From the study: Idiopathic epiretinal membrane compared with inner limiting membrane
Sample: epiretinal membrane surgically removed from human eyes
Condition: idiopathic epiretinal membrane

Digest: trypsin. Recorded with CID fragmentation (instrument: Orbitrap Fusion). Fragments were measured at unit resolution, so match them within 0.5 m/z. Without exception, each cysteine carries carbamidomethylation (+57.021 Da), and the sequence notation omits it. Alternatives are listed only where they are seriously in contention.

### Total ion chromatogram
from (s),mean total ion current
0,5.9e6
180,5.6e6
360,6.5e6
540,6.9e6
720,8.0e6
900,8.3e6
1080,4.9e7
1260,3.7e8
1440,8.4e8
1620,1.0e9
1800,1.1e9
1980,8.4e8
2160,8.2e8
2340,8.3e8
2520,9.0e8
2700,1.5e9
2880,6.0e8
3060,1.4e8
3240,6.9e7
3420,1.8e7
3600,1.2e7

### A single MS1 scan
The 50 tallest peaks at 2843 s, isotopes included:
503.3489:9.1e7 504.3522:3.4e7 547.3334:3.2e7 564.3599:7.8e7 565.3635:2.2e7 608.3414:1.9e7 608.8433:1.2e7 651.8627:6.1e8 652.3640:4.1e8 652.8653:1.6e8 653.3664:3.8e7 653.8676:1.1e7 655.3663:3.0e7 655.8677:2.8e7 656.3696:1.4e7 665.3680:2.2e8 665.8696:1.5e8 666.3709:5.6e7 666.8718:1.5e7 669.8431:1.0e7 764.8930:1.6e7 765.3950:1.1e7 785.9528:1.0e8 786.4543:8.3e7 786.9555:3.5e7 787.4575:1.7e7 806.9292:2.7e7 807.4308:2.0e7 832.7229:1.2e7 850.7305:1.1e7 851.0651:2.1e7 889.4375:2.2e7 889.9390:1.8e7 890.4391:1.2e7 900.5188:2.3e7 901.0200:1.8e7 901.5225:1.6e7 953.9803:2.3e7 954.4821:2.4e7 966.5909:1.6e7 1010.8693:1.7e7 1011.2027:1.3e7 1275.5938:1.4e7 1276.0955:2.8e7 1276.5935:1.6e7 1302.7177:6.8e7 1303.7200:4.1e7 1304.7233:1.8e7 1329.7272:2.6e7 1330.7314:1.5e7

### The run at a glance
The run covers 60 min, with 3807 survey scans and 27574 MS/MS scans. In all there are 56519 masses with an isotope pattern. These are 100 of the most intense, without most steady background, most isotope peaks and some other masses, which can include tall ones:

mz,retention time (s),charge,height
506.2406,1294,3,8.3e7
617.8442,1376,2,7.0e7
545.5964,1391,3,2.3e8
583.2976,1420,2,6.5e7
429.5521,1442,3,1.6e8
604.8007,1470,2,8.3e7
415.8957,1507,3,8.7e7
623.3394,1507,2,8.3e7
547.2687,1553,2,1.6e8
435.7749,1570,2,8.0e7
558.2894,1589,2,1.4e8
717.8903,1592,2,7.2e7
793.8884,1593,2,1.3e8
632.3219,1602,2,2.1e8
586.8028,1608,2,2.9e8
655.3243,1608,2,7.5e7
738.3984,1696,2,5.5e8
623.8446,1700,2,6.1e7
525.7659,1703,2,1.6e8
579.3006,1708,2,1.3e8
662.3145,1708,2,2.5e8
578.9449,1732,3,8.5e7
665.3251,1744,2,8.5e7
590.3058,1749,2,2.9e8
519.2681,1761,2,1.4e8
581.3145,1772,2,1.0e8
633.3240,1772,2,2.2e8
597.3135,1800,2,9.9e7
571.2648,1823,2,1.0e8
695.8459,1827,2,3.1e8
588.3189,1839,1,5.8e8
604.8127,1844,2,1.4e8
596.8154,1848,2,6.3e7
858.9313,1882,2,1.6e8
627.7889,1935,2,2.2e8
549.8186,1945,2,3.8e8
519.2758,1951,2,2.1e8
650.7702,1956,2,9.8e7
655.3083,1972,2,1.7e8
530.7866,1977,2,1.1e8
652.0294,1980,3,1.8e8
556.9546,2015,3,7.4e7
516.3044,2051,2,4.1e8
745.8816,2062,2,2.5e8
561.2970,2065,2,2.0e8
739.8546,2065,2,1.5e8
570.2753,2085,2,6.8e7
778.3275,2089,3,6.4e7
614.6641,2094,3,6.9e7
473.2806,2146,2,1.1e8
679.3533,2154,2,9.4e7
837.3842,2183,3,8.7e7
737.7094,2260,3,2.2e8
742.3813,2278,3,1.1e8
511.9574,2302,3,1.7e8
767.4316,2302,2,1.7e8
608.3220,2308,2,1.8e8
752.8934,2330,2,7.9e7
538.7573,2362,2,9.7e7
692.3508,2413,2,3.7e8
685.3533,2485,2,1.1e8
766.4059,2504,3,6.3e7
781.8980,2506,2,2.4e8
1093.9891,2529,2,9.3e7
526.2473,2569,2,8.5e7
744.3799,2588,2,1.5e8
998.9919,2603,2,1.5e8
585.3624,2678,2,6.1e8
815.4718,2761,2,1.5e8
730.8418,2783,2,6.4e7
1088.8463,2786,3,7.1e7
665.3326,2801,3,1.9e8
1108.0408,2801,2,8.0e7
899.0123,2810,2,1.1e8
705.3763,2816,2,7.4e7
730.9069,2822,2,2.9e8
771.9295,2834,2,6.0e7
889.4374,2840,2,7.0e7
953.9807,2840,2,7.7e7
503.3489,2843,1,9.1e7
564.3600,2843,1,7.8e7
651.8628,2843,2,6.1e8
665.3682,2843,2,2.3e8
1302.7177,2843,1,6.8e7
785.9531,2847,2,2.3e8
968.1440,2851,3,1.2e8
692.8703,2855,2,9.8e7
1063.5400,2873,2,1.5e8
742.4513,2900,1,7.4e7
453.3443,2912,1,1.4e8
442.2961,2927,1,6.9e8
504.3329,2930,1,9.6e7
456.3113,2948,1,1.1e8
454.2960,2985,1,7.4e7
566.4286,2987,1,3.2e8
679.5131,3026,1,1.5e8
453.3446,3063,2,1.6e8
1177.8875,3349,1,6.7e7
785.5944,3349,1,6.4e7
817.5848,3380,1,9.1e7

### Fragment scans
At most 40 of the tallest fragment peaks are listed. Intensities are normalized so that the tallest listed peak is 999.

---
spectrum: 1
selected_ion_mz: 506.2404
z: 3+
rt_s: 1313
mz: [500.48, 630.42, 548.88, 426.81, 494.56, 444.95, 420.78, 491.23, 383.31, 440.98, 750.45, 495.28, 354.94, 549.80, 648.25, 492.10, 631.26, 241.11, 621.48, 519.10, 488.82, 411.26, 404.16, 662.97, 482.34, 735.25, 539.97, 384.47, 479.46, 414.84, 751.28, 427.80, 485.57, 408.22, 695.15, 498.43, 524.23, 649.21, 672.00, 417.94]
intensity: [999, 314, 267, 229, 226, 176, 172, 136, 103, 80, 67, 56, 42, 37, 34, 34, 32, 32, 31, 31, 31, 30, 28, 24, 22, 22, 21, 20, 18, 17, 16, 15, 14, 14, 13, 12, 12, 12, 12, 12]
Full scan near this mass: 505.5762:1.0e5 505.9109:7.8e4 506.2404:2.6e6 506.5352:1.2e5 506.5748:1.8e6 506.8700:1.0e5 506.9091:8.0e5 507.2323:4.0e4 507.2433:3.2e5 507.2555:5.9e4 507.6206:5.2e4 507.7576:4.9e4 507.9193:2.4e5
Peaks accounted for:
y3 +VHR: 411.26
y6^2 +PSI: 354.94
y7^2 +G: 383.31
y8^2 +S: 426.81
y9^2 +E: 491.23
y10^2 +D: 548.88
y11^2 +Y: 630.42
y11^3: 420.78
b2-17: 241.11
b3-17: 404.16
b4-17: 519.10
b5-17: 648.25
b6-17: 735.25
b8-18^2: 444.95
parent-18^3: 500.48
b5-17+i: 649.21
Candidate sequences:
- QEYDESGPSIVHR	confident, 99%
From: Actin, cytoplasmic 2 (ACTG1, P63261) (or a close relative)

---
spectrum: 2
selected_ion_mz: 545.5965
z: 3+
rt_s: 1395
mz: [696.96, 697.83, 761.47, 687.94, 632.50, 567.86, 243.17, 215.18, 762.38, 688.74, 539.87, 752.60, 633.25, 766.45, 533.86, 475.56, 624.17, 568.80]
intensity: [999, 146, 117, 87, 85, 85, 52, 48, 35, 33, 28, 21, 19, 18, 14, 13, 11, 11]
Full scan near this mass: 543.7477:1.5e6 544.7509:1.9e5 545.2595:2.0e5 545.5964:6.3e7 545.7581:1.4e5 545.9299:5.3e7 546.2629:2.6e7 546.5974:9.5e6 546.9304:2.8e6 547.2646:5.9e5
Peaks accounted for:
y10^2: 567.86
y11^2 +E: 632.50
y12^2 +E: 696.96
y13^2 +E: 761.47
b2 +LE: 243.17
y12-18^2: 687.94
y13-18^2: 752.60
a2: 215.18
Candidate sequences:
- LEEEGQSLKDEMAR	probable, 90%
From: Glial fibrillary acidic protein (GFAP, P14136)

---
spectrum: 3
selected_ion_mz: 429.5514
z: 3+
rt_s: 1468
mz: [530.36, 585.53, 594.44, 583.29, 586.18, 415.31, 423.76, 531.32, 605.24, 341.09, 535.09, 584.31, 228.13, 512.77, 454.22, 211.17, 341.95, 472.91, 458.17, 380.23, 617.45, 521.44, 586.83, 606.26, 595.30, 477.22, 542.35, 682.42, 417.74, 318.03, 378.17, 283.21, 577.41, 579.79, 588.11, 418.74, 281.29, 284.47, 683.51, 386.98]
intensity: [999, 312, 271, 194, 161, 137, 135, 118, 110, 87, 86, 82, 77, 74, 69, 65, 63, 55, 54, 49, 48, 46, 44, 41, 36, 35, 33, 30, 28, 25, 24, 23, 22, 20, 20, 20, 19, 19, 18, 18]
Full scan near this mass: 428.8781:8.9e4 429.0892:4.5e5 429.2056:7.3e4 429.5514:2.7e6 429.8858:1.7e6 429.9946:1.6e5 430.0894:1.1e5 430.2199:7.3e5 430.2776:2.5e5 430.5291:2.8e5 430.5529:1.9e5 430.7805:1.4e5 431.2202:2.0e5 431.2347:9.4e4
Peaks accounted for:
y3 +HGK: 341.09
y4 +I: 454.22
y5 +E: 583.29
y6 +V: 682.42
y7^2 +F: 415.31
y8^2 +D: 472.91
y9^2 +D: 530.36
y10^2 +Q: 594.44
b2 +VQ: 228.13
b4 +DD: 458.17
b5 +F: 605.24
b9^2: 542.35
y10-18^2: 585.53
b2-17: 211.17
parent-18^3: 423.76
y5+i: 584.31
b5+i: 606.26
Candidate sequences:
- VQDDFVEIHGK	confident, 99%
From: Alpha-crystallin A chain (CRYAA, P02489)

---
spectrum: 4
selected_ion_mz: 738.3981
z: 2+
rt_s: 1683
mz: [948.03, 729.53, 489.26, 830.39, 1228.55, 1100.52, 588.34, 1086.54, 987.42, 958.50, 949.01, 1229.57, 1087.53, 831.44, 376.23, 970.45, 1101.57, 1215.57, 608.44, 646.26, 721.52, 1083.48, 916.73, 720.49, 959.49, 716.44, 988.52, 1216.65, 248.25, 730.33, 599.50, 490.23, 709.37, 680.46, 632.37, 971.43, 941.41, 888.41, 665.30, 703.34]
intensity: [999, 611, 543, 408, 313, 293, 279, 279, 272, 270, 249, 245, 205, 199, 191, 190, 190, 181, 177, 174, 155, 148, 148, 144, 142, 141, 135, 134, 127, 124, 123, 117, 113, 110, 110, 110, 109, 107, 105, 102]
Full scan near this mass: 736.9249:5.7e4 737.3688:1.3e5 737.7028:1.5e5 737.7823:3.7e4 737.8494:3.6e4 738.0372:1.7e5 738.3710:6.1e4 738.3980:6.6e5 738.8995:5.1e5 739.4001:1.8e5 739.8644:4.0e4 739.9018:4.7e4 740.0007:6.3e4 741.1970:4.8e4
Peaks accounted for:
y2 +TK: 248.25
y3 +Q: 376.23
y4 +L: 489.26
y5 +V: 588.34
y6 +Q: 716.44
y7 +N: 830.39
y8 +Q: 958.50
y9 +Q: 1086.54
y10 +E: 1215.57
y10^2: 608.44
b5: 646.26
b7 +NQ: 888.41
b8 +V: 987.42
b9 +L: 1100.52
b10 +Q: 1228.55
y8-17: 941.41
b8-17: 970.45
b9-17: 1083.48
parent-18^2: 729.53
y7+i: 831.44
y8+i: 959.49
b8-17+i: 971.43
b8+i: 988.52
y9+i: 1087.53
b9+i: 1101.57
y10+i: 1216.65
b10+i: 1229.57
Candidate sequences:
- FLEQQNQVLQTK	confident, 99%
From: Keratin, type II cytoskeletal 1 (KRT1, P04264) (or a close relative), a common contaminant

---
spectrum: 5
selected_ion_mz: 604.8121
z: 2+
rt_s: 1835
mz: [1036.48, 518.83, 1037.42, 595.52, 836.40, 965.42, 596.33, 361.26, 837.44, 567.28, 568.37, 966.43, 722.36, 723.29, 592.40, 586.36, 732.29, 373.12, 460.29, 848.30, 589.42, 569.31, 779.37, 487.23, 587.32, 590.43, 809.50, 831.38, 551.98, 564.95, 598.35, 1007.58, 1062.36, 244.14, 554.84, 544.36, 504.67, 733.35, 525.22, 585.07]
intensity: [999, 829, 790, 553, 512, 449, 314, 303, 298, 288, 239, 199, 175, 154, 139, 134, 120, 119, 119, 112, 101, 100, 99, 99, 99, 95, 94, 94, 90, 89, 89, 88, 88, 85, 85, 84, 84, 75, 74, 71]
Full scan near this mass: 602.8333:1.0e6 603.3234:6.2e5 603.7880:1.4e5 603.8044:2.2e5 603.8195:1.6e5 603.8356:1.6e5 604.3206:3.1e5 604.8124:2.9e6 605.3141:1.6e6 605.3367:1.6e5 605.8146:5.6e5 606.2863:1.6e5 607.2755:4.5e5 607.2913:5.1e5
Peaks accounted for:
y3 +TLK: 361.26
y4 +V: 460.29
y6 +DF: 722.36
y7 +N: 836.40
y8 +E: 965.42
y9 +A: 1036.48
y9^2: 518.83
b3 +TAA: 244.14
b4 +E: 373.12
b5 +N: 487.23
b8 +DFV: 848.30
b10 +TL: 1062.36
b6-17: 585.07
b7-17: 732.29
b8-17: 831.38
parent-18^2: 595.52
b7-17+i: 733.35
y7+i: 837.44
y8+i: 966.43
y9+i: 1037.42
Candidate sequences:
- TAAENDFVTLK	confident, 99%
From: Keratin, type II cytoskeletal 2 epidermal (KRT2, P35908) (or a close relative), a common contaminant

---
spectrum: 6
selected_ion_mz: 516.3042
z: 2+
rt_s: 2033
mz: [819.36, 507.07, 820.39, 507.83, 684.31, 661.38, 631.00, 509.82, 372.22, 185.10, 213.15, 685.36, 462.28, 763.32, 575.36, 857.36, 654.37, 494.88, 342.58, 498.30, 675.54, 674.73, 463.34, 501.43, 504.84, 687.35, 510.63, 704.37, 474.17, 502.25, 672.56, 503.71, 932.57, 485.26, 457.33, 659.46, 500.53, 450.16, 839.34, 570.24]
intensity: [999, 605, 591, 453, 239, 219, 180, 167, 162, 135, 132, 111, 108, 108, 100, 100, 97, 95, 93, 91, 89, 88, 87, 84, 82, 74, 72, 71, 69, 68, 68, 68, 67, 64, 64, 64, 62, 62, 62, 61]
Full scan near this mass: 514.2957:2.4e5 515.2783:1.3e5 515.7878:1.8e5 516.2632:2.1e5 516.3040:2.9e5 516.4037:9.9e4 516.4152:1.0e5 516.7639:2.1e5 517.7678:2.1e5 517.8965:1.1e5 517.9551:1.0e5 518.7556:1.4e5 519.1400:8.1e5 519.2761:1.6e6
Peaks accounted for:
y4: 462.28
y5 +L: 575.36
y6 +E: 704.37
y7 +D: 819.36
y8 +L: 932.57
b2 +VL: 213.15
b4 +DE: 457.33
b5 +L: 570.24
y6-17: 687.35
a2: 185.10
parent-18^2: 507.07
y7+i: 820.39
Candidate sequences:
- VLDELTLTK	confident, 99%
From: Keratin, type I cytoskeletal 10 (KRT10, P13645) (or a close relative), a common contaminant

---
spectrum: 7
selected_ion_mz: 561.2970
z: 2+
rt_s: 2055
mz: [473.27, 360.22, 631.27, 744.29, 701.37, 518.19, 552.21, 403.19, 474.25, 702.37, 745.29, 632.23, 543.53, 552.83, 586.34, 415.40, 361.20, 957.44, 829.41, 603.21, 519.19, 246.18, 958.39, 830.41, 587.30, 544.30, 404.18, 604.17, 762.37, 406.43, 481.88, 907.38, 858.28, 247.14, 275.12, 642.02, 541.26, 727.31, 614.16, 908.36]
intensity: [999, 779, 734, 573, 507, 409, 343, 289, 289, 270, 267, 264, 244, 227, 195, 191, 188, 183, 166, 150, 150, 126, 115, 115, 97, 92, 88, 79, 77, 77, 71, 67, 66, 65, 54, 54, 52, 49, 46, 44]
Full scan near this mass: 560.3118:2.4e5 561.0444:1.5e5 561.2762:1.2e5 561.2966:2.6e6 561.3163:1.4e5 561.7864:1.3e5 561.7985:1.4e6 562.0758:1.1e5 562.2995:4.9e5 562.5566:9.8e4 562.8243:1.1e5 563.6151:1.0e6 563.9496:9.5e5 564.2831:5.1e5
Peaks accounted for:
y2 +VK: 246.18
y3 +N: 360.22
y4 +L: 473.27
y5 +L: 586.34
y6 +D: 701.37
y7 +Q: 829.41
y7^2: 415.40
b6: 762.37
b2-18: 275.12
b3-18: 403.19
b4-18: 518.19
b5-18: 631.27
b6-18: 744.29
b7-18: 858.28
b8-18: 957.44
parent-18^2: 552.21
y3+i: 361.20
y4+i: 474.25
b4-18+i: 519.19
y5+i: 587.30
y6+i: 702.37
y7+i: 830.41
Candidate sequences:
- EYQDLLNVK	confident, 99%
From: Vimentin (VIM, P08670) (or a close relative)

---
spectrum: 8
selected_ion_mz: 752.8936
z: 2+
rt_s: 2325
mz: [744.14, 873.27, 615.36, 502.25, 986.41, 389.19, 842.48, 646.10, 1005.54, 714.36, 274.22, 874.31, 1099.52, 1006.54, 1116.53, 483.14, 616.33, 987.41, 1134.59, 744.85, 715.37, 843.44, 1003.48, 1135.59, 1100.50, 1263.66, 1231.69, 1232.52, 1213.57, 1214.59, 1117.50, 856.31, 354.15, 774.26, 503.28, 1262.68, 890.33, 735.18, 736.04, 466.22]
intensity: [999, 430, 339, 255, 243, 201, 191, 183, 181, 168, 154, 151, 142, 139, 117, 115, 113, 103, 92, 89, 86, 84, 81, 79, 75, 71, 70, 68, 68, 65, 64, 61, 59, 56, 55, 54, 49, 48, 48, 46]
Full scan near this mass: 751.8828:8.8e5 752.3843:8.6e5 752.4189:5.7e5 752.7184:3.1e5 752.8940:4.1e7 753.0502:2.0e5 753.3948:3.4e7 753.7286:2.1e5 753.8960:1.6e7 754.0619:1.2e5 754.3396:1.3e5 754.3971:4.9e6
Peaks accounted for:
y2 +VR: 274.22
y3 +D: 389.19
y4 +L: 502.25
y5 +L: 615.36
y6 +V: 714.36
y7 +Q: 842.48
y8 +Y: 1005.54
y9 +E: 1134.59
y10 +Q: 1262.68
b7: 890.33
b8 +L: 1003.48
b9 +L: 1116.53
b10 +D: 1231.69
b3-17: 354.15
b4-17: 483.14
b5-17: 646.10
b6-17: 774.26
b7-17: 873.27
b8-17: 986.41
b9-17: 1099.52
b10-18: 1213.57
parent-18^2: 744.14
parent-17^2: 744.85
y5+i: 616.33
y6+i: 715.37
y7+i: 843.44
b7-17+i: 874.31
b8-17+i: 987.41
y8+i: 1006.54
b9-17+i: 1100.50
y9+i: 1135.59
Candidate sequences:
- QNQEYQVLLDVR	confident, 99%
From: Keratin, type I cuticular Ha1 (KRT31, Q15323) (or a close relative), a common contaminant

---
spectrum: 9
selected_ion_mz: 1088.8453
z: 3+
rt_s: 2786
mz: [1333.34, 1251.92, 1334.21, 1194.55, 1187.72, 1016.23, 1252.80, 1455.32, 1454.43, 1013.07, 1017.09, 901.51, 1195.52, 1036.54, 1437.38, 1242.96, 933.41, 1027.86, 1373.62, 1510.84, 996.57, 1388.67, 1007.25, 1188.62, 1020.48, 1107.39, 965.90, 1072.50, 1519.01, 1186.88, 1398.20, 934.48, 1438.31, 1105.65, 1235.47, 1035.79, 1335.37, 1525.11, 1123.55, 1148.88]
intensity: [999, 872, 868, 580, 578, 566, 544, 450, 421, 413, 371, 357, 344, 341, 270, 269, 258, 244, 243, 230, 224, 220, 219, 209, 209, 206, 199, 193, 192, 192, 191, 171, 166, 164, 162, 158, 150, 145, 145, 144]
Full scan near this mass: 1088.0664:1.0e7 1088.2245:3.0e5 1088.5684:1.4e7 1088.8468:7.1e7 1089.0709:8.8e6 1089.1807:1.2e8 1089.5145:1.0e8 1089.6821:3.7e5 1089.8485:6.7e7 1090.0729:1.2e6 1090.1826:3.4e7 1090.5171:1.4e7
Peaks accounted for:
y9: 933.41
y10 +S: 1020.48
y11 +S: 1107.39
y12 +S: 1194.55
y17^2: 901.51
y18^2 +Q: 965.90
y19^2 +T: 1016.23
y20^2 +I: 1072.50
y23^2 +ETQ: 1251.92
y24^2 +Y: 1333.34
y26^2 +NQ: 1454.43
y27^2 +E: 1519.01
y27^3: 1013.07
b24^2: 1373.62
b25^2 +Q: 1437.38
y9+i: 934.48
y12+i: 1195.52
Candidate sequences:
- DIENQYETQITQIEHEVSSSGQEVQSSAK	confident, 99%
From: Keratin, type I cytoskeletal 9 (KRT9, P35527) (or a close relative), a common contaminant

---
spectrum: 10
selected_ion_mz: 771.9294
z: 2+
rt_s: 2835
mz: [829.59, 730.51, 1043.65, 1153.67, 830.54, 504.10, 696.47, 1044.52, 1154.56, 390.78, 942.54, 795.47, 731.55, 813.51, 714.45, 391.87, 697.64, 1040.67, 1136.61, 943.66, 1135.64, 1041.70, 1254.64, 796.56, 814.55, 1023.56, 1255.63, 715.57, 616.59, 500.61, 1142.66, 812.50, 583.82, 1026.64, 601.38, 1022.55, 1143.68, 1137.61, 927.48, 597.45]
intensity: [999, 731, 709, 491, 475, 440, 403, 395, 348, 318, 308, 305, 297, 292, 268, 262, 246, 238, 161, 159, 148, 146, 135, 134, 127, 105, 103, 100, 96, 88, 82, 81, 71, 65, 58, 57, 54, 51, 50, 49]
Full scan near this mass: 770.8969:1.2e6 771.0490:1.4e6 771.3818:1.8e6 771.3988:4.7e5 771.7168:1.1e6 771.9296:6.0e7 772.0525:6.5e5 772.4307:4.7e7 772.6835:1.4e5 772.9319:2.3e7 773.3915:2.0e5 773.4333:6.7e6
Peaks accounted for:
y5: 616.59
y6 +N: 730.51
y7 +V: 829.59
y8 +I: 942.54
y9 +T: 1043.65
y10 +V: 1142.66
b6: 601.38
b7 +I: 714.45
b8 +V: 813.51
b9 +N: 927.48
b10 +I: 1040.67
b11 +L: 1153.67
b12 +T: 1254.64
y7-17: 812.50
y9-17: 1026.64
b7-18: 696.47
b8-18: 795.47
b10-18: 1022.55
b10-17: 1023.56
b11-18: 1135.64
b11-17: 1136.61
b7+i: 715.57
y6+i: 731.55
b8-18+i: 796.56
b8+i: 814.55
y7+i: 830.54
y8+i: 943.66
b10+i: 1041.70
y9+i: 1044.52
b11-17+i: 1137.61
y10+i: 1143.68
b11+i: 1154.56
b12+i: 1255.63
Candidate sequences:
- GVDEVTIVNILTNR	confident, 99%
From: Annexin A2 (ANXA2, P07355)

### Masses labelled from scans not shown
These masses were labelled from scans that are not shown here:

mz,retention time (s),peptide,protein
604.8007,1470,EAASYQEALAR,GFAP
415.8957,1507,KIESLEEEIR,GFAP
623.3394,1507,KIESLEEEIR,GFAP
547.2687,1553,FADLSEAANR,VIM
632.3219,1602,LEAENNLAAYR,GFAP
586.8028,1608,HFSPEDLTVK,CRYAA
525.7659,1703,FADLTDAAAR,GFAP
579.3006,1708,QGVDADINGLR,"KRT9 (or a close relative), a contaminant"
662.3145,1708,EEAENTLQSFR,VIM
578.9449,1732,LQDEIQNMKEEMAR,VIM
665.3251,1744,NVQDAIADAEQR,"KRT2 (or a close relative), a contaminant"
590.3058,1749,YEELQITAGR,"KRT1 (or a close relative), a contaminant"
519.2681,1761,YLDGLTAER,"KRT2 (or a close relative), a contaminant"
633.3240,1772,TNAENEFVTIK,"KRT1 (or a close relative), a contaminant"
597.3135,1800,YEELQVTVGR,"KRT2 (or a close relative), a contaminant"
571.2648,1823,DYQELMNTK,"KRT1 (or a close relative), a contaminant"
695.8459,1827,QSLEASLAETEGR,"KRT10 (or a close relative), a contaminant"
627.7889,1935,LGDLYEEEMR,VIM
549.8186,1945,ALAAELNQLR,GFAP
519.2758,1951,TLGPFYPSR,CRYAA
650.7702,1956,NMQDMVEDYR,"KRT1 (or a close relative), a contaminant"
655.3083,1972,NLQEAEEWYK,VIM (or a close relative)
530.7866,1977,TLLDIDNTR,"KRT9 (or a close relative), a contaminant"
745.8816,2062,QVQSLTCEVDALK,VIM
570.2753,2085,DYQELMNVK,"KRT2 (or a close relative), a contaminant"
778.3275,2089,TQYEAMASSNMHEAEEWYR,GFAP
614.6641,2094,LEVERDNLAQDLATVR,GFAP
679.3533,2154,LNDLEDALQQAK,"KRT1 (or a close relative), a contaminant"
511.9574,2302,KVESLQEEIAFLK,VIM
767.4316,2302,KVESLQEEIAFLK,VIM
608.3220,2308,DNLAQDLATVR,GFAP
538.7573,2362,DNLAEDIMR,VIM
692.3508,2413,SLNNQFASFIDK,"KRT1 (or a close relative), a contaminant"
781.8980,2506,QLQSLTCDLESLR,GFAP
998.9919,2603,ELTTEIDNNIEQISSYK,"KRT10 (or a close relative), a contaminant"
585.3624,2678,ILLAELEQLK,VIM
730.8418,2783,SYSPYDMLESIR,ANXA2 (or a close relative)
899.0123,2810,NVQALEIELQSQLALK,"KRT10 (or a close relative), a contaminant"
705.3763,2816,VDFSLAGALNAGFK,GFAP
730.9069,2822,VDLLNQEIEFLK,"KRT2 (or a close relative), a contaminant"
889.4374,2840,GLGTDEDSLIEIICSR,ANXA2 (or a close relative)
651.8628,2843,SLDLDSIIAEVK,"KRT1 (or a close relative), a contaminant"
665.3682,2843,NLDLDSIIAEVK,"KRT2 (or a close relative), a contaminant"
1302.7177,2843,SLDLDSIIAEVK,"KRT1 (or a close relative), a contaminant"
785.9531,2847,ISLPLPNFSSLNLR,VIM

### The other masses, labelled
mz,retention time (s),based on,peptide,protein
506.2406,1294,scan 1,QEYDESGPSIVHR,ACTG1 (or a close relative)
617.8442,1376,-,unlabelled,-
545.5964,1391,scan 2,LEEEGQSLKDEMAR,GFAP
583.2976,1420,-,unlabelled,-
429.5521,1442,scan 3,VQDDFVEIHGK,CRYAA
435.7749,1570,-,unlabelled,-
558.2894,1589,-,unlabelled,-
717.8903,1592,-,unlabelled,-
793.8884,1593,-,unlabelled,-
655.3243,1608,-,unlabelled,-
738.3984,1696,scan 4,FLEQQNQVLQTK,"KRT1 (or a close relative), a contaminant"
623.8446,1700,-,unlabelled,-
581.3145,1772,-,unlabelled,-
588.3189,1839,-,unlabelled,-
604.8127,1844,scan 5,TAAENDFVTLK,"KRT2 (or a close relative), a contaminant"
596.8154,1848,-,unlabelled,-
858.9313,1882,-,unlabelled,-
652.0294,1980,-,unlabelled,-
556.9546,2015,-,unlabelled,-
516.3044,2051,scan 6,VLDELTLTK,"KRT10 (or a close relative), a contaminant"
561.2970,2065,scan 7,EYQDLLNVK,VIM (or a close relative)
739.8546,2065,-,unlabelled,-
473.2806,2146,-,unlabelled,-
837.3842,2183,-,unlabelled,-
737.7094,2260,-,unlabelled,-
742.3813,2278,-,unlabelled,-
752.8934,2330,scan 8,QNQEYQVLLDVR,"KRT31 (or a close relative), a contaminant"
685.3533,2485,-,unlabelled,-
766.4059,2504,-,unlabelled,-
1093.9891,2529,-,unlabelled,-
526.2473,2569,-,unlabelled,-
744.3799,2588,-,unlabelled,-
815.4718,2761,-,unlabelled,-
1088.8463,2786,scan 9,DIENQYETQITQIEHEVSSSGQEVQSSAK,"KRT9 (or a close relative), a contaminant"
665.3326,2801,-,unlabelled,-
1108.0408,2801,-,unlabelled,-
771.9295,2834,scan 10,GVDEVTIVNILTNR,ANXA2
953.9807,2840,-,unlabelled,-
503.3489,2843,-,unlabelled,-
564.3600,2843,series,"likely an ethoxylated polymer, one of a series with steps of C2H4O",-
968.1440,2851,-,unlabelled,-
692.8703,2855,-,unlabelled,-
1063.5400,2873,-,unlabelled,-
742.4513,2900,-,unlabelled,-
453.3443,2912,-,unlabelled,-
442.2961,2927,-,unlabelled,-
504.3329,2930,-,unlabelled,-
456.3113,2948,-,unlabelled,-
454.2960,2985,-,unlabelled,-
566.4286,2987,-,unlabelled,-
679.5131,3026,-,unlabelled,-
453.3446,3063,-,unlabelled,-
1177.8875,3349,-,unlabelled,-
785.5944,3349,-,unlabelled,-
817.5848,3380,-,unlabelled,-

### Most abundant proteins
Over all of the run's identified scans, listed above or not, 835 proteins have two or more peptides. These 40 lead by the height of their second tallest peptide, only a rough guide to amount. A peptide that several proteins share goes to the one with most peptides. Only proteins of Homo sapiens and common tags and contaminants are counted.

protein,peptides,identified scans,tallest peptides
"Keratin, type II cytoskeletal 1 (KRT1, P04264), a common contaminant",55,110,6.1e8 5.5e8 4.3e8
"Glial fibrillary acidic protein (GFAP, P14136)",45,74,4.5e8 3.8e8 2.4e8
"Keratin, type I cytoskeletal 10 (KRT10, P13645), a common contaminant",60,104,4.1e8 3.7e8 3.1e8
"Alpha-crystallin A chain (CRYAA, P02489)",28,50,6.7e8 2.9e8 2.1e8
"Vimentin (VIM, P08670)",53,114,6.1e8 2.5e8 2.5e8
"Keratin, type II cytoskeletal 2 epidermal (KRT2, P35908), a common contaminant",42,73,2.9e8 2.3e8 1.4e8
"Actin, cytoplasmic 2 (ACTG1, P63261)",31,50,1.8e8 1.7e8 1.1e8
"Keratin, type I cytoskeletal 9 (KRT9, P35527), a common contaminant",53,80,1.3e8 1.1e8 7.1e7
"Annexin A2 (ANXA2, P07355)",23,25,7.0e7 6.4e7 6.0e7
"Alpha-crystallin B chain (CRYAB, P02511)",16,19,5.8e7 5.1e7 2.7e7
"Keratin, type I cuticular Ha1 (KRT31, Q15323), a common contaminant",13,18,7.9e7 5.1e7 4.6e7
"Tubulin alpha-1A chain (TUBA1A, Q71U36) (or a close relative)",32,40,5.5e7 5.0e7 3.2e7
"Annexin A5 (ANXA5, P08758)",19,23,4.7e7 4.4e7 2.8e7
"Glyceraldehyde-3-phosphate dehydrogenase (GAPDH, P04406)",17,23,4.2e7 3.5e7 3.0e7
"Annexin A1 (ANXA1, P04083)",21,22,4.1e7 3.4e7 2.5e7
"Keratin, type I cytoskeletal 16 (KRT16, P08779), a common contaminant",26,29,4.5e7 3.3e7 1.8e7
"Hemoglobin subunit beta (HBB, P68871)",11,12,4.0e7 3.3e7 3.1e7
"Keratin, type II cuticular Hb3 (KRT83, P78385) (or a close relative), a common contaminant",8,9,4.5e7 3.3e7 1.2e7
"Alpha-enolase (ENO1, P06733)",22,25,2.7e7 2.6e7 2.2e7
"Biglycan (BGN, P21810)",14,17,5.2e7 2.5e7 2.5e7
"Pyruvate kinase PKM (PKM, P14618)",33,43,3.0e7 2.4e7 2.1e7
"Peroxiredoxin-1 (PRDX1, Q06830)",12,13,3.4e7 2.4e7 2.3e7
"14-3-3 protein epsilon (YWHAE, P62258)",12,15,2.5e7 2.3e7 1.0e7
"Prolargin (PRELP, P51888)",14,18,3.0e7 2.2e7 1.5e7
"Protein S100-A1 (S100A1, P23297)",5,5,4.9e7 2.2e7 9.2e6
"Protein S100-A11 (S100A11, P31949)",4,4,2.6e7 2.1e7 3.5e6
"Tubulin beta-4A chain (TUBB4A, P04350)",27,34,2.0e7 1.9e7 1.8e7
"Tenascin (TNC, P24821)",41,48,1.9e7 1.8e7 1.6e7
"Keratin, type II cytoskeletal 5 (KRT5, P13647), a common contaminant",12,16,3.2e7 1.8e7 1.8e7
"Keratin, type II cytoskeletal 6A (KRT6A, P02538), a common contaminant",17,20,3.7e7 1.7e7 1.6e7
"Calnexin (CANX, P27824)",19,19,2.6e7 1.7e7 1.4e7
"Tubulin beta chain (TUBB, P07437)",4,5,2.1e7 1.7e7 6.5e6
"Keratin, type I cytoskeletal 14 (KRT14, P02533), a common contaminant",15,19,2.4e7 1.5e7 8.3e6
"Clusterin (CLU, P10909)",10,13,1.6e7 1.5e7 1.2e7
"Phosphatidylethanolamine-binding protein 1 (PEBP1, P30086)",8,8,1.6e7 1.4e7 1.2e7
"Cofilin-1 (CFL1, P23528)",9,9,1.7e7 1.3e7 1.0e7
"Galectin-1 (LGALS1, P09382)",7,8,1.3e7 1.3e7 1.3e7
"Alpha-S2-casein (CSN1S2, P02663, Bos taurus), a common contaminant",5,5,1.9e7 1.3e7 9.2e6
"Protein-glutamine gamma-glutamyltransferase 2 (TGM2, P21980)",23,26,2.3e7 1.2e7 7.2e6
"Cathepsin D (CTSD, P07339)",14,19,1.4e7 1.2e7 9.2e6

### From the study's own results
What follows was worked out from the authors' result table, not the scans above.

Title: Proteome of human idiopathic epiretinal membranes removed by vitrectomy [1-383 of 1150]

An epiretinal membrane is a thin fibrocellular sheet that grows on the inner surface of the retina and can wrinkle the macula and distort vision. The idiopathic form arises without a known cause such as trauma or retinal detachment. Membranes peeled during surgery were lysed whole, digested with trypsin and analysed by label-free mass spectrometry.

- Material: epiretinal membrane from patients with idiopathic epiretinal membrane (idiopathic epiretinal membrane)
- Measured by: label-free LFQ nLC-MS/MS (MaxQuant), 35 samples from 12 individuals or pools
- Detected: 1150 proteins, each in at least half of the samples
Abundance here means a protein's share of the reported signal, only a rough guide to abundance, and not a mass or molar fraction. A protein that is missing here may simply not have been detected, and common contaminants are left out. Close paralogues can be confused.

rank	gene	name	share (%)
1	VIM	Vimentin	8.8
2	GFAP	Glial fibrillary acidic protein	6
3	ACTG1	Actin, cytoplasmic 2	5.3
4	LAMB2	Laminin subunit beta-2	3.9
5	ALB	Albumin	3.1
6	HSPG2	Basement membrane-specific heparan sulfate proteoglycan core protein	2.8
7	LAMC1	Laminin subunit gamma-1	2.4
8	FBN1	Fibrillin-1	2.3
9	LAMA5	Laminin subunit alpha-5	2.2
10	NID1	Nidogen-1	1.9
11	CLU	Clusterin	1.8
12	TUBA1A/TUBA3E	Tubulin alpha-1A chain	1.6
13	COL18A1	Collagen alpha-1(XVIII) chain	1.6
14	PKM	Pyruvate kinase PKM	1.3
15	GAPDH	Glyceraldehyde-3-phosphate dehydrogenase	1.3
16	COL4A4	Collagen alpha-4(IV) chain	1.2
17	ANXA2/ANXA2P2	Annexin A2	1.2
18	AGRN	Agrin	1.2
19	TNC	Tenascin	1.1
20	ENO1	Alpha-enolase	1.1
21	COL4A3	Collagen alpha-3(IV) chain	0.97
22	HBB	Hemoglobin subunit beta	0.85
23	ACTC1/ACTA1	Actin, alpha cardiac muscle 1	0.85
24	ANXA5	Annexin A5	0.76
25	TUBB4B	Tubulin beta-4B chain	0.75
26	ANXA1	Annexin A1	0.75
27	FLNA	Filamin-A	0.74
28	CRYAA	Alpha-crystallin A chain	0.65
29	CRYAB	Alpha-crystallin B chain	0.6
30	OPTC	Opticin	0.6
31	BGN	Biglycan	0.56
32	YWHAE	14-3-3 protein epsilon	0.5
33	APOE	Apolipoprotein E	0.43
34	TGM2	Protein-glutamine gamma-glutamyltransferase 2	0.43
35	SPON1	Spondin-1	0.41
36	S100A9	Protein S100-A9	0.4
37	NID2	Nidogen-2	0.39
38	SPTAN1	Spectrin alpha chain, non-erythrocytic 1	0.39
39	PRDX1	Peroxiredoxin-1	0.38
40	IGKC	Immunoglobulin kappa constant	0.38
41	DPYSL2	Dihydropyrimidinase-related protein 2	0.37
42	TGFBI	Transforming growth factor-beta-induced protein ig-h3	0.37
43	SBSPON	Somatomedin-B and thrombospondin type-1 domain-containing protein	0.37
44	S100A1	Protein S100-A1	0.36
45	EEF1A1/EEF1A1P5	Elongation factor 1-alpha 1	0.36
46	TPI1	Triosephosphate isomerase	0.35
47	LAMA2	Laminin subunit alpha-2	0.34
48	FLT1	Vascular endothelial growth factor receptor 1	0.34
49	PTGDS	Prostaglandin-H2 D-isomerase	0.33
50	COL4A5	Collagen alpha-5(IV) chain	0.33
51	IGHG1	Immunoglobulin heavy constant gamma 1	0.32
52	HSPA5	Endoplasmic reticulum chaperone BiP	0.31
53	RLBP1	Retinaldehyde-binding protein 1	0.31
54	ACTN4	Alpha-actinin-4	0.3
55	AZGP1	Zinc-alpha-2-glycoprotein	0.3
56	PRELP	Prolargin	0.29
57	YWHAZ	14-3-3 protein zeta/delta	0.28
58	ATP5F1B	ATP synthase F(1) complex subunit beta, mitochondrial	0.28
59	CKB	Creatine kinase B-type	0.27
60	HSPB1	Heat shock protein beta-1	0.27
61	HSP90B1	Endoplasmin	0.27
62	CFL1	Cofilin-1	0.26
63	PEBP1	Phosphatidylethanolamine-binding protein 1	0.26
64	HSPA8	Heat shock cognate 71 kDa protein	0.25
65	TF	Serotransferrin	0.25
66	CTSD	Cathepsin D	0.25
67	LGALS1	Galectin-1	0.24
68	PPIA	Peptidyl-prolyl cis-trans isomerase A	0.24
69	S100A8	Protein S100-A8	0.23
70	TUBB2B	Tubulin beta-2B chain	0.23
71	ALDOA	Fructose-bisphosphate aldolase A	0.23
72	SLC2A1	Solute carrier family 2, facilitated glucose transporter member 1	0.22
73	PGAM1	Phosphoglycerate mutase 1	0.22
74	CANX	Calnexin	0.22
75	VTN	Vitronectin	0.22
76	TPM1	Tropomyosin alpha-1 chain	0.21
77	SLC1A3	Excitatory amino acid transporter 1	0.21
78	PGK1	Phosphoglycerate kinase 1	0.21
79	CALR	Calreticulin	0.21
80	DPYSL3	Dihydropyrimidinase-related protein 3	0.2
81	GSN	Gelsolin	0.2
82	MYH9	Myosin-9	0.2
83	FABP5	Fatty acid-binding protein 5	0.2
84	GSTP1	Glutathione S-transferase P	0.19
85	PDIA3	Protein disulfide-isomerase A3	0.19
86	DMD	Dystrophin	0.19
87	CA2	Carbonic anhydrase 2	0.19
88	HBA1	Hemoglobin subunit alpha	0.18
89	PFN1	Profilin-1	0.18
90	S100A11	Protein S100-A11	0.18
91	JUP	Junction plakoglobin	0.18
92	HSPA1B/HSPA1A	Heat shock 70 kDa protein 1B	0.18
93	H4C1	Histone H4	0.17
94	ANXA6	Annexin A6	0.17
95	CP	Ceruloplasmin	0.17
96	P4HB	Protein disulfide-isomerase	0.17
97	PRDX6	Peroxiredoxin-6	0.17
98	PARK7	Parkinson disease protein 7	0.17
99	SPTBN1	Spectrin beta chain, non-erythrocytic 1	0.17
100	CLTC	Clathrin heavy chain 1	0.17
101	C3	Complement C3	0.16
102	IGHA1	Immunoglobulin heavy constant alpha 1	0.16
103	COL4A2	Collagen alpha-2(IV) chain	0.16
104	PRDX2	Peroxiredoxin-2	0.16
105	COL2A1	Collagen alpha-1(II) chain	0.16
106	FN1	Fibronectin	0.15
107	MYL6	Myosin light polypeptide 6	0.15
108	ITIH5	Inter-alpha-trypsin inhibitor heavy chain H5	0.15
109	H2AC14/H2AC12/H2AJ/…	Histone H2A type 1-J	0.15
110	SOD3	Extracellular superoxide dismutase [Cu-Zn]	0.15
111	ARG1	Arginase-1	0.15
112	FKBP10	Peptidyl-prolyl cis-trans isomerase FKBP10	0.14
113	CRABP1	Cellular retinoic acid-binding protein 1	0.14
114	TUBA1B	Tubulin alpha-1B chain	0.14
115	H2BC13/H2BC14/H2BC15/…	Histone H2B type 1-L	0.14
116	LDHA	L-lactate dehydrogenase A chain	0.14
117	HSP90AB1	Heat shock protein HSP 90-beta	0.14
118	ATP1A2	Sodium/potassium-transporting ATPase subunit alpha-2	0.13
119	ALDOC	Fructose-bisphosphate aldolase C	0.13
120	GNB2	Guanine nucleotide-binding protein G(I)/G(S)/G(T) subunit beta-2	0.13
121	SERPINC1	Antithrombin-III	0.13
122	SPARCL1	SPARC-like protein 1	0.13
123	PLEC	Plectin	0.13
124	GNAI2	Guanine nucleotide-binding protein G(i) subunit alpha-2	0.13
125	COL1A2	Collagen alpha-2(I) chain	0.12
126	GLUL	Glutamine synthetase	0.12
127	TXN	Thioredoxin	0.12
128	CALM1	Calmodulin	0.12
129	GPX3	Glutathione peroxidase 3	0.12
130	NCAM1	Neural cell adhesion molecule 1	0.12
131	CTSB	Cathepsin B	0.12
132	BSG	Basigin	0.12
133	SYNM	Synemin	0.12
134	CADPS	Calcium-dependent secretion activator 1	0.11
135	TUBB	Tubulin beta chain	0.11
136	GNB1	Guanine nucleotide-binding protein G(I)/G(S)/G(T) subunit beta-1	0.11
137	KRT19	Keratin, type I cytoskeletal 19	0.11
138	TINAGL1	Tubulointerstitial nephritis antigen-like	0.11
139	BCAM	Basal cell adhesion molecule	0.11
140	MYL12A/MYL12B	Myosin regulatory light chain 12A	0.11
141	ACTN1	Alpha-actinin-1	0.1
142	RTN4	Reticulon-4	0.1
143	MAP1B	Microtubule-associated protein 1B	0.1
144	AHNAK	Neuroblast differentiation-associated protein AHNAK	0.1
145	CAT	Catalase	0.099
146	ATP5F1A	ATP synthase F(1) complex subunit alpha, mitochondrial	0.098
147	CRYM	Ketimine reductase mu-crystallin	0.098
148	NDP	Norrin	0.098
149	RPS27A/UBA52/UBB/…	Ubiquitin-ribosomal protein eS31 fusion protein	0.096
150	RAB1B/RAB1C	Ras-related protein Rab-1B	0.096
151	SERPINA1	Alpha-1-antitrypsin	0.095
152	TTR	Transthyretin	0.092
153	BLMH	Bleomycin hydrolase	0.091
154	SNTB2	Beta-2-syntrophin	0.088
155	FABP7	Fatty acid-binding protein, brain	0.088
156	AMBP	Protein AMBP	0.086
157	GDI2	Rab GDP dissociation inhibitor beta	0.085
158	CMYA5	Cardiomyopathy-associated protein 5	0.084
159	RPLP2	Large ribosomal subunit protein P2	0.084
160	LMNA	Prelamin-A/C	0.082
161	TAGLN2	Transgelin-2	0.082
162	LDHB	L-lactate dehydrogenase B chain	0.08
163	EMILIN1	EMILIN-1	0.08
164	COL9A2	Collagen alpha-2(IX) chain	0.079
165	KRT7	Keratin, type II cytoskeletal 7	0.078
166	STK24	Serine/threonine-protein kinase 24	0.078
167	APOA1	Apolipoprotein A-I	0.078
168	MSN	Moesin	0.076
169	MIF	Macrophage migration inhibitory factor	0.075
170	CD9	CD9 antigen	0.075
171	VDAC1	Non-selective voltage-gated ion channel VDAC1	0.074
172	IGLC6/IGLC7	Immunoglobulin lambda constant 6	0.074
173	SOD2	Superoxide dismutase [Mn], mitochondrial	0.073
174	LTF	Lactotransferrin	0.073
175	TUBB8/TUBB8B	Tubulin beta-8 chain	0.073
176	LGALS7	Galectin-7	0.073
177	FRZB	Secreted frizzled-related protein 3	0.073
178	CD81	CD81 antigen	0.069
179	IGHG2	Immunoglobulin heavy constant gamma 2	0.069
180	ASAH1	Acid ceramidase	0.068
181	HNRNPK	Heterogeneous nuclear ribonucleoprotein K	0.067
182	PDIA6	Protein disulfide-isomerase A6	0.067
183	S100A10	Protein S100-A10	0.067
184	HSP90AA1	Heat shock protein HSP 90-alpha	0.065
185	HNRNPA2B1	Heterogeneous nuclear ribonucleoproteins A2/B1	0.064
186	PSAP	Prosaposin	0.063
187	SEPTIN2	Septin-2	0.063
188	VCP	Transitional endoplasmic reticulum ATPase	0.062
189	ITGB1	Integrin beta-1	0.062
190	CNDP2	Cytosolic non-specific dipeptidase	0.061
191	ECEL1	Endothelin-converting enzyme-like 1	0.061
192	FLNB	Filamin-B	0.06
193	NME2/NME2P1	Nucleoside diphosphate kinase B	0.06
194	BASP1	Brain acid soluble protein 1	0.059
195	RPLP1	Large ribosomal subunit protein P1	0.058
196	COL14A1	Collagen alpha-1(XIV) chain	0.057
197	FTH1	Ferritin heavy chain	0.056
198	LGALS3BP	Galectin-3-binding protein	0.056
199	CADM1	Cell adhesion molecule 1	0.055
200	ARF4	ADP-ribosylation factor 4	0.055
201	PYGL	Glycogen phosphorylase, liver form	0.054
202	AKAP12	A-kinase anchor protein 12	0.054
203	RAB7A	Ras-related protein Rab-7a	0.054
204	AQP4	Aquaporin-4	0.054
205	PPA1	Inorganic pyrophosphatase	0.053
206	TKT	Transketolase	0.053
207	MFGE8	Lactadherin	0.053
208	HSPD1	60 kDa heat shock protein, mitochondrial	0.051
209	COL12A1	Collagen alpha-1(XII) chain	0.051
210	PRDX5	Peroxiredoxin-5, mitochondrial	0.051
211	CYB5B	Cytochrome b5 type B	0.05
212	CNN3	Calponin-3	0.049
213	ATP2B4	Plasma membrane calcium-transporting ATPase 4	0.049
214	TAGLN	Transgelin	0.049
215	HLA-DRA	HLA class II histocompatibility antigen, DR alpha chain	0.049
216	MDH2	Malate dehydrogenase, mitochondrial	0.048
217	CST4	Cystatin-S	0.048
218	CHADL	Chondroadherin-like protein	0.047
219	CD59	CD59 glycoprotein	0.047
220	PPIB	Peptidyl-prolyl cis-trans isomerase B	0.047
221	S100A14	Protein S100-A14	0.047
222	SRI	Sorcin	0.046
223	CBR1	Carbonyl reductase [NADPH] 1	0.046
224	ATP1A1	Sodium/potassium-transporting ATPase subunit alpha-1	0.046
225	CPA6	Carboxypeptidase A6	0.046
226	CDC42	Cell division control protein 42 homolog	0.046
227	GPM6B	Neuronal membrane glycoprotein M6-b	0.044
228	COTL1	Coactosin-like protein	0.044
229	ANXA4	Annexin A4	0.044
230	RPSA	Small ribosomal subunit protein uS2	0.044
231	DAG1	Dystroglycan 1	0.044
232	HSPA9	Stress-70 protein, mitochondrial	0.044
233	FMOD	Fibromodulin	0.043
234	PRDX4	Peroxiredoxin-4	0.042
235	TPM4	Tropomyosin alpha-4 chain	0.041
236	WDR1	WD repeat-containing protein 1	0.04
237	ZG16B	Pancreatic adenocarcinoma up-regulated factor	0.04
238	ENO2	Gamma-enolase	0.04
239	VDAC2	Non-selective voltage-gated ion channel VDAC2	0.039
240	YWHAQ	14-3-3 protein theta	0.039
241	CLIC1	Chloride intracellular channel protein 1	0.039
242	UBA1	Ubiquitin-like modifier-activating enzyme 1	0.039
243	AMY2B/AMY2A	Alpha-amylase 2B	0.039
244	ITGAV	Integrin alpha-V	0.038
245	LYZ	Lysozyme C	0.038
246	H1-2	Histone H1.2	0.038
247	EPB41L2	Band 4.1-like protein 2	0.038
248	SMR3B	Submaxillary gland androgen-regulated protein 3B	0.038
249	ARHGDIA	Rho GDP-dissociation inhibitor 1	0.038
250	COL4A1	Collagen alpha-1(IV) chain	0.038
251	SEPTIN7	Septin-7	0.037
252	RAP1B/RAP1BL	Ras-related protein Rap-1b	0.037
253	GPI	Glucose-6-phosphate isomerase	0.037
254	YWHAB	14-3-3 protein beta/alpha	0.037
255	GDI1	Rab GDP dissociation inhibitor alpha	0.037
256	LRIT1	Leucine-rich repeat, immunoglobulin-like domain and transmembrane domain-containing protein 1	0.036
257	CUL3	Cullin-3	0.036
258	RAB6A/RAB6B	Ras-related protein Rab-6A	0.036
259	GLUD1/GLUD2	Glutamate dehydrogenase 1, mitochondrial	0.036
260	GMFB	Glia maturation factor beta	0.036
261	GANAB	Neutral alpha-glucosidase AB	0.035
262	CD44	CD44 antigen	0.035
263	EEF2	Elongation factor 2	0.035
264	RBP3	Retinol-binding protein 3	0.035
265	TGFB2	Transforming growth factor beta-2 proprotein	0.035
266	LRP1	Prolow-density lipoprotein receptor-related protein 1	0.034
267	RAB11B/RAB11A	Ras-related protein Rab-11B	0.034
268	RPS21	Small ribosomal subunit protein eS21	0.034
269	VCL	Vinculin	0.034
270	PIGR	Polymeric immunoglobulin receptor	0.033
271	FLNC	Filamin-C	0.033
272	DDAH1	N(G),N(G)-dimethylarginine dimethylaminohydrolase 1	0.032
273	PRKCSH	Glucosidase 2 subunit beta	0.032
274	APCS	Serum amyloid P-component	0.032
275	CST1	Cystatin-SN	0.032
276	DTNA	Dystrobrevin alpha	0.032
277	PAPLN	Papilin	0.032
278	YWHAG	14-3-3 protein gamma	0.032
279	IQGAP1	Ras GTPase-activating-like protein IQGAP1	0.031
280	PRDX3	Thioredoxin-dependent peroxide reductase, mitochondrial	0.031
281	HLA-A	HLA class I histocompatibility antigen, A alpha chain	0.031
282	ARF1/ARF3	ADP-ribosylation factor 1	0.031
283	RPS12	Small ribosomal subunit protein eS12	0.031
284	AHCY	Adenosylhomocysteinase	0.031
285	CAPZA2	F-actin-capping protein subunit alpha-2	0.031
286	UGDH	UDP-glucose 6-dehydrogenase	0.03
287	CAPZA1	F-actin-capping protein subunit alpha-1	0.03
288	COMT	Catechol O-methyltransferase	0.03
289	HNRNPA1L2/HNRNPA1	Heterogeneous nuclear ribonucleoprotein A1-like 2	0.03
290	PDIA4	Protein disulfide-isomerase A4	0.03
291	MDH1	Malate dehydrogenase, cytoplasmic	0.03
292	TPM3	Tropomyosin alpha-3 chain	0.029
293	CYB5R3	NADH-cytochrome b5 reductase 3	0.029
294	LAMA1	Laminin subunit alpha-1	0.029
295	TLN1	Talin-1	0.029
296	SEPTIN8	Septin-8	0.029
297	PODN	Podocan	0.029
298	NPM1	Nucleophosmin	0.029
299	GSTM3	Glutathione S-transferase Mu 3	0.029
300	CSTB	Cystatin-B	0.028
301	ST13/ST13P4/ST13P5	Hsc70-interacting protein	0.028
302	CAPN1	Calpain-1 catalytic subunit	0.028
303	THY1	Thy-1 membrane glycoprotein	0.028
304	CAP1	Adenylyl cyclase-associated protein 1	0.028
305	GPM6A	Neuronal membrane glycoprotein M6-a	0.028
306	PSMA5	Proteasome subunit alpha type-5	0.027
307	RHOC	Rho-related GTP-binding protein RhoC	0.027
308	AEBP1	Adipocyte enhancer-binding protein 1	0.027
309	DDAH2	Putative hydrolase DDAH2	0.027
310	COL8A1	Collagen alpha-1(VIII) chain	0.026
311	RAB5A	Ras-related protein Rab-5A	0.026
312	TPP1	Tripeptidyl-peptidase 1	0.026
313	FSCN1	Fascin	0.026
314	PNP	Purine nucleoside phosphorylase	0.026
315	PGRMC2	Membrane-associated progesterone receptor component 2	0.026
316	RRAS	Ras-related protein R-Ras	0.025
317	S100A13	Protein S100-A13	0.025
318	CAV1	Caveolin-1	0.025
319	LUM	Lumican	0.025
320	HLA-DRB1	HLA class II histocompatibility antigen, DRB1 beta chain	0.025
321	RPN1	Dolichyl-diphosphooligosaccharide--protein glycosyltransferase subunit 1	0.025
322	CAPZB	F-actin-capping protein subunit beta	0.024
323	LGALS3	Galectin-3	0.024
324	ALDH9A1	4-trimethylaminobutyraldehyde dehydrogenase	0.024
325	RACK1	Small ribosomal subunit protein RACK1	0.024
326	FTL	Ferritin light chain	0.024
327	NGFR	Tumor necrosis factor receptor superfamily member 16	0.024
328	CAPG	Macrophage-capping protein	0.024
329	APMAP	Adipocyte plasma membrane-associated protein	0.024
330	GSDMA	Gasdermin-A	0.024
331	SRSF7	Serine/arginine-rich splicing factor 7	0.024
332	GGCT	Gamma-glutamylcyclotransferase	0.024
333	ABI3BP	Target of Nesh-SH3	0.023
334	RAB14	Ras-related protein Rab-14	0.023
335	GGH	Gamma-glutamyl hydrolase	0.023
336	CROCC	Rootletin	0.023
337	PCYOX1	Prenylcysteine oxidase 1	0.023
338	VEGFA	Vascular endothelial growth factor A, long form	0.022
339	GSTM2	Glutathione S-transferase Mu 2	0.022
340	PEA15	Astrocytic phosphoprotein PEA-15	0.022
341	THBS1	Thrombospondin-1	0.022
342	RNH1	Ribonuclease inhibitor	0.022
343	PSMA7/PSMA8	Proteasome subunit alpha type-7	0.022
344	NIPSNAP3A	Protein NipSnap homolog 3A	0.022
345	NDRG2	Protein NDRG2	0.022
346	DYNLL1	Dynein light chain 1, cytoplasmic	0.022
347	TMT1A	Thiol S-methyltransferase TMT1A	0.022
348	VWA1	von Willebrand factor A domain-containing protein 1	0.021
349	HAL	Histidine ammonia-lyase	0.021
350	COL9A3	Collagen alpha-3(IX) chain	0.02
351	F13A1	Coagulation factor XIII A chain	0.02
352	SOD1	Superoxide dismutase [Cu-Zn]	0.02
353	NCL	Nucleolin	0.02
354	PREP	Prolyl endopeptidase	0.02
355	CAPNS1	Calpain small subunit 1	0.02
356	HNRNPD	Heterogeneous nuclear ribonucleoprotein D0	0.02
357	HSPE1	10 kDa heat shock protein, mitochondrial	0.02
358	GLO1	Lactoylglutathione lyase	0.019
359	LOXL4	Lysyl oxidase homolog 4	0.019
360	APOD	Apolipoprotein D	0.019
361	HTRA1	Serine protease HTRA1	0.019
362	ANXA11	Annexin A11	0.019
363	SKP1	S-phase kinase-associated protein 1	0.019
364	SERPINB6	Serpin B6	0.019
365	ANXA7	Annexin A7	0.019
366	ME1	NADP-dependent malic enzyme	0.019
367	ACTR3	Actin-related protein 3	0.019
368	PADI2	Protein-arginine deiminase type-2	0.019
369	SLC25A3	Solute carrier family 25 member 3	0.019
370	USP14	Ubiquitin carboxyl-terminal hydrolase 14	0.018
371	MARCKS	Myristoylated alanine-rich C-kinase substrate	0.018
372	RAC1	Ras-related C3 botulinum toxin substrate 1	0.018
373	HPX	Hemopexin	0.018
374	TTYH1	Protein tweety homolog 1	0.018
375	PSMA6	Proteasome subunit alpha type-6	0.018
376	COL1A1	Collagen alpha-1(I) chain	0.018
377	SET/SETSIP	Protein SET	0.018
378	MYH14	Myosin-14	0.018
379	FHL1	Four and a half LIM domains protein 1	0.018
380	SEPTIN11	Septin-11	0.018
381	DBI	Acyl-CoA-binding protein	0.017
382	ATP5PD	ATP synthase peripheral stalk subunit d, mitochondrial	0.017
383	C1QBP	Complement component 1 Q subcomponent-binding protein, mitochondrial	0.017

Vimentin and GFAP lead the list, pointing to glial cells, probably Müller glia, as a major cell population in these membranes. Laminins, perlecan, nidogen and collagen IV are also prominent, consistent with inner limiting membrane fragments that often come away with the peeled tissue, and fibrotic matrix proteins such as fibrillin-1, tenascin-C, TGFBI and biglycan are present as well. Albumin, hemoglobin and immunoglobulin indicate some blood or vitreous fluid in the specimens. The 35 replicates are duplicate or triplicate measurements of membranes from 12 patients, not 35 independent samples.